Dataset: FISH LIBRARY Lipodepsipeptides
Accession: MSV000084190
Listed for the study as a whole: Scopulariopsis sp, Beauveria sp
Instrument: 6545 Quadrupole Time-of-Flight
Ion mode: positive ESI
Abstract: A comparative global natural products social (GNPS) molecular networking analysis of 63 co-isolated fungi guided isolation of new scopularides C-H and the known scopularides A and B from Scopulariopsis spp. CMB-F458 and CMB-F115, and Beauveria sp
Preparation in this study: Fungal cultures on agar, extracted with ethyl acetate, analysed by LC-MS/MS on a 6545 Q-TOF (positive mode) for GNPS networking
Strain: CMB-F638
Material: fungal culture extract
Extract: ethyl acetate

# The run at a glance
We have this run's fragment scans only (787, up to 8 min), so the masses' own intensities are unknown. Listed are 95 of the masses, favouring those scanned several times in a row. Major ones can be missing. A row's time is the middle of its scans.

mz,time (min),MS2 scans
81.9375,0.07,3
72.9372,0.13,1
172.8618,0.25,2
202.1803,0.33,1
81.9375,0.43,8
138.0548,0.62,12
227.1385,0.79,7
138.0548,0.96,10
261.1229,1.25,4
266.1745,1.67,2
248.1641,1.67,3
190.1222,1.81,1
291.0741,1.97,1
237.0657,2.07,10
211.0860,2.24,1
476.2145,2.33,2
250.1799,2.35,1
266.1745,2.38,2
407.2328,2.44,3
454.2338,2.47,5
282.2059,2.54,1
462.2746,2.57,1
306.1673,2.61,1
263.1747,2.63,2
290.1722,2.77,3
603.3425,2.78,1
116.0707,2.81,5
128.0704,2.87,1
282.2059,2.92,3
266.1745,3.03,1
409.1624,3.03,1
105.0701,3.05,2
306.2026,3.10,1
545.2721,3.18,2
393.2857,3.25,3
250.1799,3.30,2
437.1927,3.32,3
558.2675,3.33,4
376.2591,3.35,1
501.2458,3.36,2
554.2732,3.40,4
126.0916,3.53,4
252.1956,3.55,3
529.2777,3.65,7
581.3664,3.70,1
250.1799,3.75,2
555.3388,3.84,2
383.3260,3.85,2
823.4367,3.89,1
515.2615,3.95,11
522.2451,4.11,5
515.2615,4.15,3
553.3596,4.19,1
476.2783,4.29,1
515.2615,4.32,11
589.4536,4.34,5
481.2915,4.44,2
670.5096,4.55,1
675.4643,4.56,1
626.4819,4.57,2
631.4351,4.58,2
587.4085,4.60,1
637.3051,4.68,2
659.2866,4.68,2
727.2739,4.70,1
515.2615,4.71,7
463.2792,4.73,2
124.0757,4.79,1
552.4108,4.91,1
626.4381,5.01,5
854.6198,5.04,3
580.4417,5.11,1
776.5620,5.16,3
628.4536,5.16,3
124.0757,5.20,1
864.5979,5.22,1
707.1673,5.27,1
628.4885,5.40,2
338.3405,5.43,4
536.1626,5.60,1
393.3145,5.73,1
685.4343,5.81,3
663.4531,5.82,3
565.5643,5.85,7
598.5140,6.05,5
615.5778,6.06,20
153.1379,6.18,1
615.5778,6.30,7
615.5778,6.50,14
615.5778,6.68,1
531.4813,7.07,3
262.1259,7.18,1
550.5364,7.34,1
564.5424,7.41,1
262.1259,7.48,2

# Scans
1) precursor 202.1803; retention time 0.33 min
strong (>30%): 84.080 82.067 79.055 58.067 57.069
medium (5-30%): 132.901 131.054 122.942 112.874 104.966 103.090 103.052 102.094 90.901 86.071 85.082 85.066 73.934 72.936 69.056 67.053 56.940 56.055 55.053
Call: [M+H]+ of C11H23NO2; a weak lead is 4-Hydroxy-1-(2-hydroxyethyl)-2,2,6,6-tetramethylpiperidine, CC1(C)CC(O)CC(C)(C)N1CCO or something close to it. Confidence 0.58.
Peaks:
85.066: C5H9O+
84.080: C5H10N+
82.067: C5H8N+
79.055: C6H7+
67.053: C5H7+
58.067: C3H8N+
57.069: C4H9+
55.053: C4H7+
Chance of each structure for C11H23NO2 [M+H]+:
4-Hydroxy-1-(2-hydroxyethyl)-2,2,6,6-tetramethylpiperidine, CC1(C)CC(O)CC(C)(C)N1CCO: 43%
1-(methoxymethyl)-2,2,6,6-tetramethylpiperidin-4-ol, COCN1C(C)(C)CC(O)CC1(C)C: 4%
none of these: 53%

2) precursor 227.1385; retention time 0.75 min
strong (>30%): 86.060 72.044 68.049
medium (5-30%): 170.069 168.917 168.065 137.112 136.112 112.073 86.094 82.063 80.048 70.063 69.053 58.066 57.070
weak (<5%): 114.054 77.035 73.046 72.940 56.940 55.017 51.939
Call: C11H18N2O3, [M+H]+: cyclo(L-Leu-L-4-Hyp) or an isomer (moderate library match). CC(C)CC1NC(=O)C2CC(O)CN2C1=O.
Peaks:
136.112: C9H14N+ (C2H5NO3 lost)
114.054: C5H8NO2+
86.094: C5H12N+
86.060: C4H8NO+
82.063: C5H8N+
80.048: C5H6N+
72.044: C3H6NO+
70.063: C4H8N+
68.049: C4H6N+
58.066: C3H8N+

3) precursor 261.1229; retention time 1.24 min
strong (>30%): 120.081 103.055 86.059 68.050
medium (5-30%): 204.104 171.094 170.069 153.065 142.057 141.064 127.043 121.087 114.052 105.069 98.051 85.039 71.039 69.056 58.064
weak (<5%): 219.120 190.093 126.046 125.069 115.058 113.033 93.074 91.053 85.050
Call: Likely formula C14H16N2O3 ([M+H]+, ion C14H17N2O3+). Confidence 0.97. Likely class: Carboxylic acids and derivatives.
Peaks:
153.065: C7H9N2O2+
141.064: C6H9N2O2+
125.069: C6H9N2O+
120.081: C8H10N+
113.033: C4H5N2O2+
105.069: C8H9+
103.055: C8H7+
91.053: C7H7+
86.059: C4H8NO+
85.039: C3H5N2O+
68.050: C4H6N+
58.064: C3H8N+
Chance of each structure for C14H16N2O3 [M+H]+:
cyclo(Phe-4-Hyp), O=C1C(Cc2ccccc2)N=C(O)C2CC(O)CN12: 44%
cyclo(-L-Phe-D-6-Hyp), O=C1C(Cc2ccccc2)N=C(O)C2(O)CCCN12: 21%
O=C1NC(Cc2ccccc2)C(=O)N2CCC(O)C12: 7%
3S-hydroxylcyclo(S-Pro-S-Phe), O=C1NC(Cc2ccccc2)C(=O)N2C(O)CCC12: 6%
none of these: 22%

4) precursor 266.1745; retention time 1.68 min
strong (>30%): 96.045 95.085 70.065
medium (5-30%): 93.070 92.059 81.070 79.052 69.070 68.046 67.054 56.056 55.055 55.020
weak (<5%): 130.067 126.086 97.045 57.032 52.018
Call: Likely formula C15H23NO3 ([M+H]+, ion C15H24NO3+). Confidence 0.96.
Peaks:
96.045: C5H6NO+
95.085: C7H11+
93.070: C7H9+
81.070: C6H9+
79.052: C6H7+
70.065: C4H8N+
69.070: C5H9+
67.054: C5H7+
57.032: C3H5O+
55.055: C4H7+
Chance of each structure for C15H25NO4 [M+H-H2O]+:
CC(C(=O)CCCCC(O)C(C)O)C(=O)N1C=CCC1: 10%
none of these: 90%

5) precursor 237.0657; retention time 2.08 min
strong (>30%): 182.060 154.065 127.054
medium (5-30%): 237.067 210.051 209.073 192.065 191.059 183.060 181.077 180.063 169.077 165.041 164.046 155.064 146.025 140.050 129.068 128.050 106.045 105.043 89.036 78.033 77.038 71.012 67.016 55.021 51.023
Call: Likely formula C14H8N2O2 ([M+H]+, ion C14H9N2O2+). Confidence 0.96.
Peaks:
237.067: C14H9N2O2+ precursor
209.073: C13H9N2O+ (CO lost)
191.059: C13H7N2+ (CH2O2 lost)
182.060: C12H8NO+ (C2HNO lost)
181.077: C12H9N2+ (C2O2 lost)
154.065: C11H8N+ (C3HNO2 lost)
140.050: C10H6N+ (C4H3NO2 lost)
128.050: C9H6N+
127.054: C10H7+
105.043: C6H5N2+
78.033: C5H4N+
77.038: C6H5+
71.012: C3H3O2+
67.016: C4H3O+
51.023: C4H3+
Chance of each structure for C14H8N2O2 [M+H]+:
Quinolactacide, O=C1c2c([nH]c3ccccc3c2=O)-c2cccn21: 48%
1-hydroxy-9-oxo-10H-acridine-4-carbonitrile, N#Cc1ccc(O)c2c(=O)c3ccccc3[nH]c12: 3%
none of these: 49%

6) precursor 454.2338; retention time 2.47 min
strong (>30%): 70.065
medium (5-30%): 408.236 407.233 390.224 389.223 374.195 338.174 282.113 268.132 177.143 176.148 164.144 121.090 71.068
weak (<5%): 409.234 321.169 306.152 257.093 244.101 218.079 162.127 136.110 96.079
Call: Likely formula C25H31N3O5 ([M+H]+, ion C25H32N3O5+). Confidence 0.83.
Peaks:
374.195: C21H28NO5+ (C4H4N2 lost)
338.174: C21H24NO3+
282.113: C17H16NO3+
268.132: C17H18NO2+
164.144: C11H18N+
162.127: C11H16N+
96.079: C6H10N+
70.065: C4H8N+
Chance of each structure for C25H31N3O5 [M+H]+:
Citrinalin B, CC1(C)CC(=O)c2c(ccc3c2NC(=O)C32CC3([N+](=O)[O-])CN4CCCC4CC3C2(C)C)O1: 49%
Cycloexpansamine B, CC1(C)CC(=O)c2c(O)ccc3c2N1C(=O)C31CC2([N+](=O)[O-])CN3CCCC3CC2C1(C)C: 23%
none of these: 28%

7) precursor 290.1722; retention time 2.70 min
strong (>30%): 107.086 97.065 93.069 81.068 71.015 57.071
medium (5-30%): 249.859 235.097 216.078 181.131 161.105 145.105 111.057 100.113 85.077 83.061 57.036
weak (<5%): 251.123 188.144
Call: Likely formula C15H25NO3 ([M+Na]+, ion C15H25NNaO3+). This ion alone may not settle the call. Confidence 0.78.
Peaks:
107.086: C8H11+
100.113: C6H14N+
97.065: C6H9O+
57.071: C4H9+

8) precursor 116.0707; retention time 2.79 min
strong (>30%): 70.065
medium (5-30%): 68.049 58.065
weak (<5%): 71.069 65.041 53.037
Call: Proline, O=C(O)C1CCCN1; C5H9NO2, [M+H]+. No standard was run. Confidence 0.90. Likely class: Carboxylic acids and derivatives.
Peaks:
70.065: C4H8N+ pyrrolinium (proline/pyrrolidine immonium)
68.049: C4H6N+ (CH4O2 lost)
58.065: C3H8N+ (C2H2O2 lost)
53.037: C4H5+ (CH5NO2 lost)
Chance of each structure for C5H9NO2 [M+H]+:
Proline, O=C(O)C1CCCN1: 90%
none of these: 10%

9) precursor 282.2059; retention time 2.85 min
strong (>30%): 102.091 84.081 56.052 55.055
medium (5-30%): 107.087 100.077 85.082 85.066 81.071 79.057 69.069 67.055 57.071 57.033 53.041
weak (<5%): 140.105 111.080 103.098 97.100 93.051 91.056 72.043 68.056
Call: [M+H]+ of 1-[2-(hydroxymethyl)pyrrolidin-1-yl]-2-methyldec-8-ene-1,3-dione (C16H27NO3); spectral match. CC=CCCCCC(=O)C(C)C(=O)N1CCCC1CO. Compound class: Organoheterocyclic compounds / Pyrrolidines.
Peaks:
140.105: C8H14NO+
102.091: C5H12NO+ (*N1CCCC1CO)
100.077: C5H10NO+ (*N1CCCC1CO)
97.100: C7H13+ (*CCCCC=CC)
85.066: C5H9O+
84.081: C5H10N+
81.071: C6H9+
69.069: C5H9+ (*CCC=CC)
67.055: C5H7+
57.071: C4H9+ (*CC=CC)
57.033: C3H5O+
55.055: C4H7+ (*CC=CC)

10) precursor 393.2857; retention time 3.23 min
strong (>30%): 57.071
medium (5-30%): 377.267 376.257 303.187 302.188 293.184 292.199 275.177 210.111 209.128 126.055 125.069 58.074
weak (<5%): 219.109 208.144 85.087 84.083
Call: Likely CC(C)(C)C(=O)Nc1cc(NC(=O)C(C)(C)C)cc(NC(=O)C(C)(C)C)c1 (C21H33N3O3, [M+NH4]+). Confidence 0.70.
Peaks:
376.257: C21H34N3O3+ (NH3 lost)
293.184: C16H25N2O3+
292.199: C16H26N3O2+ (*Nc1cc(NC(=O)C(C)(C)C)cc(NC(=O)C(C)(C)C)c1)
275.177: C16H23N2O2+ (*c1cc(NC(=O)C(C)(C)C)cc(NC(=O)C(C)(C)C)c1)
210.111: C11H16NO3+
209.128: C11H17N2O2+
126.055: C6H8NO2+
125.069: C6H9N2O+
57.071: C4H9+ (*C(C)(C)C)
Chance of each structure for C21H33N3O3 [M+NH4]+:
CC(C)(C)C(=O)Nc1cc(NC(=O)C(C)(C)C)cc(NC(=O)C(C)(C)C)c1: 70%
CC(C)(C)C(=O)Nc1cccc(NC(=O)C(C)(C)C)c1NC(=O)C(C)(C)C: 4%
none of these: 26%

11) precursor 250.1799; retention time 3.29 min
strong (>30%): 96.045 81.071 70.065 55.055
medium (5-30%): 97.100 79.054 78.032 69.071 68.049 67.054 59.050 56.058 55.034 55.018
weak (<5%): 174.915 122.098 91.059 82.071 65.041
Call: Likely formula C15H23NO2 ([M+H]+, ion C15H24NO2+). Confidence 0.88.
Peaks:
97.100: C7H13+
96.045: C5H6NO+
81.071: C6H9+
79.054: C6H7+
78.032: C5H4N+
70.065: C4H8N+
69.071: C5H9+
68.049: C4H6N+
67.054: C5H7+
59.050: C3H7O+
55.055: C4H7+
55.018: C3H3O+
Chance of each structure for C15H23NO2 [M+H]+:
1-(2,3-dihydro-1H-pyrrol-1-yl)-2-methyldec-8-ene-1,3-dione, CC=CCCCCC(=O)C(C)C(=O)N1C=CCC1: 22%
none of these: 78%

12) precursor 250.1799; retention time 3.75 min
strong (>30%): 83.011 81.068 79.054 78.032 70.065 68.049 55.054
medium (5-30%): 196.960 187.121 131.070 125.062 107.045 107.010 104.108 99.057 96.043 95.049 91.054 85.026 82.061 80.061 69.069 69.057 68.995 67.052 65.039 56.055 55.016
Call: Likely formula C15H23NO2 ([M+H]+, ion C15H24NO2+). Confidence 0.84.
Peaks:
104.108: C5H14NO+
96.043: C5H6NO+
95.049: C6H7O+
91.054: C7H7+
83.011: C4H3O2+
81.068: C6H9+
79.054: C6H7+
78.032: C5H4N+
70.065: C4H8N+
69.069: C5H9+
68.995: C3HO2+
68.049: C4H6N+
67.052: C5H7+
65.039: C5H5+
55.054: C4H7+
55.016: C3H3O+
Chance of each structure for C15H23NO2 [M+H]+:
1-(2,3-dihydro-1H-pyrrol-1-yl)-2-methyldec-8-ene-1,3-dione, CC=CCCCCC(=O)C(C)C(=O)N1C=CCC1: 17%
none of these: 83%

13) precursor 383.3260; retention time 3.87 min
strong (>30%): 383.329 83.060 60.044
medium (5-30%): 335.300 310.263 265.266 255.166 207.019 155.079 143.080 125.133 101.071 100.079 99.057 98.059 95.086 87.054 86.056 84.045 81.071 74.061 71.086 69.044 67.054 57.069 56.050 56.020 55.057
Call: Formula only (level 4): C22H42N2O3, [M+H]+.
Peaks:
383.329: C22H43N2O3+ precursor
143.080: C6H11N2O2+
125.133: C9H17+
101.071: C4H9N2O+
98.059: C5H8NO+
95.086: C7H11+
87.054: C3H7N2O+
84.045: C4H6NO+
83.060: C4H7N2+
81.071: C6H9+
74.061: C3H8NO+
71.086: C5H11+
69.044: C3H5N2+
67.054: C5H7+
60.044: C2H6NO+
57.069: C4H9+
56.050: C3H6N+

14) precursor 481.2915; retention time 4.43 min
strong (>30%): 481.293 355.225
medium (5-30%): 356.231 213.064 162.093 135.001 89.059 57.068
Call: Likely formula C28H42O5 ([M+Na]+, ion C28H42NaO5+). Confidence 0.80.
Peaks:
481.293: C28H42NaO5+ precursor
57.068: C4H9+

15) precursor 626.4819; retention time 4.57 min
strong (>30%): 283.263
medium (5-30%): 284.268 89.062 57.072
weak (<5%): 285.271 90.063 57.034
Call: Likely CCCCCCCCCCCCCCCC(=O)OCCOCCOCCOCCOCCOCCOCCOCCO or a close isomer (C32H64O10, [M+NH4]+). Confidence 0.77.
Peaks:
283.263: C18H35O2+
57.072: C4H9+
57.034: C3H5O+

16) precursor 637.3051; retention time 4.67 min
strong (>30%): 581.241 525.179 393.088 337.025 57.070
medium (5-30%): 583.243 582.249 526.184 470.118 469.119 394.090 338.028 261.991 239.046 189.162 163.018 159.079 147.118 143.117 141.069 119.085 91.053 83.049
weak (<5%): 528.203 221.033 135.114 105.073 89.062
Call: Likely formula C33H50O8P2 ([M+H]+, ion C33H51O8P2+). Confidence 0.76.
Peaks:
581.241: C29H43O8P2+ (C4H8 lost)
525.179: C25H35O8P2+
469.119: C21H27O8P2+
393.088: C15H23O8P2+
221.033: C4H15O6P2+
189.162: C14H21+
159.079: C11H11O+
147.118: C11H15+
141.069: C11H9+
119.085: C9H11+
91.053: C7H7+
83.049: C5H7O+
57.070: C4H9+
Chance of each structure for C33H50O8P2 [M+H]+:
CC(C)(C)c1ccc(OP2(=O)OCC3(CO2)COP(=O)(Oc2ccc(C(C)(C)C)cc2C(C)(C)C)OC3)c(C(C)(C)C)c1: 48%
none of these: 52%

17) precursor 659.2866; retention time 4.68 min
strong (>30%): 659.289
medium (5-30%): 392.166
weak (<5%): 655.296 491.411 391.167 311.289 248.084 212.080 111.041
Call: Elutes with scan 16, and together they fit one molecule, C33H50O8P2, as [M+H]+ there and [M+Na]+ here. That would make the ion C33H50NaO8P2+.
Peaks:
659.289: C33H50NaO8P2+ precursor
111.041: C4H8NaO2+

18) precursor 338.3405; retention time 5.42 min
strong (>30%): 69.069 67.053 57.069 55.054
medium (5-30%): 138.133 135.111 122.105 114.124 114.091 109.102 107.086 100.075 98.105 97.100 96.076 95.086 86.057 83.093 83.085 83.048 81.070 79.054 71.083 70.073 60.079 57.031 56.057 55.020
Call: Likely formula C22H43NO ([M+H]+, ion C22H44NO+). Confidence 0.92. Likely class: Fatty Acyls.
Peaks:
114.091: C6H12NO+
109.102: C8H13+
107.086: C8H11+
100.075: C5H10NO+
97.100: C7H13+
95.086: C7H11+
83.085: C6H11+
83.048: C5H7O+
81.070: C6H9+
79.054: C6H7+
69.069: C5H9+
67.053: C5H7+
60.079: C3H10N+
57.069: C4H9+
55.054: C4H7+

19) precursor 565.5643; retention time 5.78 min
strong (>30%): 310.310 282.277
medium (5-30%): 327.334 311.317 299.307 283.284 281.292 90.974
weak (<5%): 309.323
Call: Likely N-[2-(hexadecanoylamino)ethyl]octadecanamide, CCCCCCCCCCCCCCCCCC(=O)NCCNC(=O)CCCCCCCCCCCCCCC or a close isomer (C36H72N2O2, [M+H]+). Confidence 0.73. Likely class: Fatty Acyls.
Peaks:
327.334: C20H43N2O+
310.310: C20H40NO+
309.323: C20H41N2+
299.307: C18H39N2O+
282.277: C18H36NO+
281.292: C18H37N2+

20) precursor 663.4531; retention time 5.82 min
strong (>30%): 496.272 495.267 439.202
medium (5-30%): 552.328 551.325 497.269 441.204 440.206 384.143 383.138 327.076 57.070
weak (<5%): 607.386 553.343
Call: C42H63O4P, [M+H]+: Tris(2,4-di-tert-butylphenyl)phosphate or an isomer (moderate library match). CC(C)(C)c1ccc(OP(=O)(Oc2ccc(C(C)(C)C)cc2C(C)(C)C)Oc2ccc(C(C)(C)C)cc2C(C)(C)C)c(C(C)(C)C)c1. Class: Organic phosphoric acids and derivatives.
Peaks:
551.325: C34H48O4P+
495.267: C30H40O4P+
439.202: C26H32O4P+
383.138: C22H24O4P+

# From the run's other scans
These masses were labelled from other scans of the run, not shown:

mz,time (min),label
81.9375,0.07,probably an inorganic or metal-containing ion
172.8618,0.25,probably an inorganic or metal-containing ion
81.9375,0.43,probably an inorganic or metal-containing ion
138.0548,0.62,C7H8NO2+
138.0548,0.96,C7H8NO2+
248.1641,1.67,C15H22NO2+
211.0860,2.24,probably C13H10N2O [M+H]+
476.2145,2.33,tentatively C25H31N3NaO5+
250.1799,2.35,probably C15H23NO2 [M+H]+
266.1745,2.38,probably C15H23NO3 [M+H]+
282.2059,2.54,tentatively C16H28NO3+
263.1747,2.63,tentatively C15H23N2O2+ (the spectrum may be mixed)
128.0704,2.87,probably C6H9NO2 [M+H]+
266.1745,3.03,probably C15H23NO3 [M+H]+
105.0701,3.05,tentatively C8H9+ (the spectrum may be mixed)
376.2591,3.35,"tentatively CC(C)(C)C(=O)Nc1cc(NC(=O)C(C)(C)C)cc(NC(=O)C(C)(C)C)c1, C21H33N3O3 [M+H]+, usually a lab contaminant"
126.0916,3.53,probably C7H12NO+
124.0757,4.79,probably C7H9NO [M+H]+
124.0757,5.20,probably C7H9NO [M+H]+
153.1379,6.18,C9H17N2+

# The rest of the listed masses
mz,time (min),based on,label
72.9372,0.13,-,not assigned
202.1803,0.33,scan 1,"tentatively 4-Hydroxy-1-(2-hydroxyethyl)-2,2,6,6-tetramethylpiperidine or an isomer, C11H23NO2 [M+H]+, usually a lab contaminant"
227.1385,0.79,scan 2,"tentatively cyclo(L-Leu-L-4-Hyp) or an isomer, C11H18N2O3 [M+H]+"
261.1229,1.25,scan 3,probably C14H16N2O3 [M+H]+
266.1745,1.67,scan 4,probably C15H23NO3 [M+H]+
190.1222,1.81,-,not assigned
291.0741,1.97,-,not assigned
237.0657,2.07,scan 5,probably C14H8N2O2 [M+H]+
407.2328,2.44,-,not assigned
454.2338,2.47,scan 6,probably C25H31N3O5 [M+H]+
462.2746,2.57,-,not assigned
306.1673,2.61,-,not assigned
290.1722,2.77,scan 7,probably C15H25NO3 [M+Na]+
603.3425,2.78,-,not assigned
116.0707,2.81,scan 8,"Proline, C5H9NO2 [M+H]+"
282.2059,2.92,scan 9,"putatively 1-[2-(hydroxymethyl)pyrrolidin-1-yl]-2-methyldec-8-ene-1,3-dione, C16H27NO3 [M+H]+"
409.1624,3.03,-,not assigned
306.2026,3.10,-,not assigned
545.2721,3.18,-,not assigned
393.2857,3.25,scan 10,"likely CC(C)(C)C(=O)Nc1cc(NC(=O)C(C)(C)C)cc(NC(=O)C(C)(C)C)c1, C21H33N3O3 [M+NH4]+, usually a lab contaminant"
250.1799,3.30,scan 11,probably C15H23NO2 [M+H]+
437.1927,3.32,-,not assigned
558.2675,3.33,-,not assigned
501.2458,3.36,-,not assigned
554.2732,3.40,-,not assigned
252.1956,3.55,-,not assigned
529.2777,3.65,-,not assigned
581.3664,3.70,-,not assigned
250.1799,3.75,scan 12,probably C15H23NO2 [M+H]+
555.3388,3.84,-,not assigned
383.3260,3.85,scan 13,probably C22H42N2O3 [M+H]+
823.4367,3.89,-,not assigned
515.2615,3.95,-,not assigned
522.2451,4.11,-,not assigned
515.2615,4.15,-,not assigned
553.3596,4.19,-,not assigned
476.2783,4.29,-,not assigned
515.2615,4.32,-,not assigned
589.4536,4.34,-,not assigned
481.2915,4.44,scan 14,probably C28H42O5 [M+Na]+
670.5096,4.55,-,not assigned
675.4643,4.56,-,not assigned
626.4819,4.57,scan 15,"likely CCCCCCCCCCCCCCCC(=O)OCCOCCOCCOCCOCCOCCOCCOCCO or an isomer, C32H64O10 [M+NH4]+, usually a lab contaminant"
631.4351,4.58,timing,"probably [M+Na]+ of the molecule that gives 626.4819 (C32H64O10), usually a lab contaminant"
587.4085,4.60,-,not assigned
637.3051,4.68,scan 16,probably C33H50O8P2 [M+H]+
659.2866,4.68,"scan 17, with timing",probably [M+Na]+ of the molecule that gives 637.3051 (C33H50O8P2)
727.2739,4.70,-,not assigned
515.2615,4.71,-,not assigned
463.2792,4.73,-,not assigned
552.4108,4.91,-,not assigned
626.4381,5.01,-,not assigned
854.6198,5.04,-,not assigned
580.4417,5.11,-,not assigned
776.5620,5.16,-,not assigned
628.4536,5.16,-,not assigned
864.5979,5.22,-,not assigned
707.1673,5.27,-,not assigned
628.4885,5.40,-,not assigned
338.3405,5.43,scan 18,probably C22H43NO [M+H]+
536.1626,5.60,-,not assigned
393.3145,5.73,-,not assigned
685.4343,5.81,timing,"probably [M+Na]+ of the molecule that gives 663.4531 (tentatively Tris(2,4-di-tert-butylphenyl)phosphate or an isomer), usually a lab contaminant"
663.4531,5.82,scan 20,"tentatively Tris(2,4-di-tert-butylphenyl)phosphate or an isomer, C42H63O4P [M+H]+, usually a lab contaminant"
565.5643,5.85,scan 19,"likely N-[2-(hexadecanoylamino)ethyl]octadecanamide or an isomer, C36H72N2O2 [M+H]+, usually a lab contaminant"
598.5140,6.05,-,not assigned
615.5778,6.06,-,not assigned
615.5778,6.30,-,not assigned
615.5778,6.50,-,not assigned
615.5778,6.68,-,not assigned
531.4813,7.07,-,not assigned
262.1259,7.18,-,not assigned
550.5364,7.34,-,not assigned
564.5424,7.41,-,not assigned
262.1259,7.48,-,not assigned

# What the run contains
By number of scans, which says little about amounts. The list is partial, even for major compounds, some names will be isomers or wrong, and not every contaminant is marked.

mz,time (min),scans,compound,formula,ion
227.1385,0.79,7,tentatively cyclo(L-Leu-L-4-Hyp) or an isomer,C11H18N2O3,[M+H]+
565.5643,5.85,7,"likely N-[2-(hexadecanoylamino)ethyl]octadecanamide or an isomer, usually a lab contaminant",C36H72N2O2,[M+H]+
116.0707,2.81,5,Proline,C5H9NO2,[M+H]+
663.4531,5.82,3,"tentatively Tris(2,4-di-tert-butylphenyl)phosphate or an isomer, usually a lab contaminant",C42H63O4P,[M+H]+
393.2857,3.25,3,"likely CC(C)(C)C(=O)Nc1cc(NC(=O)C(C)(C)C)cc(NC(=O)C(C)(C)C)c1, usually a lab contaminant",C21H33N3O3,[M+NH4]+
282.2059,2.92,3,"putatively 1-[2-(hydroxymethyl)pyrrolidin-1-yl]-2-methyldec-8-ene-1,3-dione",C16H27NO3,[M+H]+
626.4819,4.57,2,"likely CCCCCCCCCCCCCCCC(=O)OCCOCCOCCOCCOCCOCCOCCOCCO or an isomer, usually a lab contaminant",C32H64O10,[M+NH4]+
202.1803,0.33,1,"tentatively 4-Hydroxy-1-(2-hydroxyethyl)-2,2,6,6-tetramethylpiperidine or an isomer, usually a lab contaminant",C11H23NO2,[M+H]+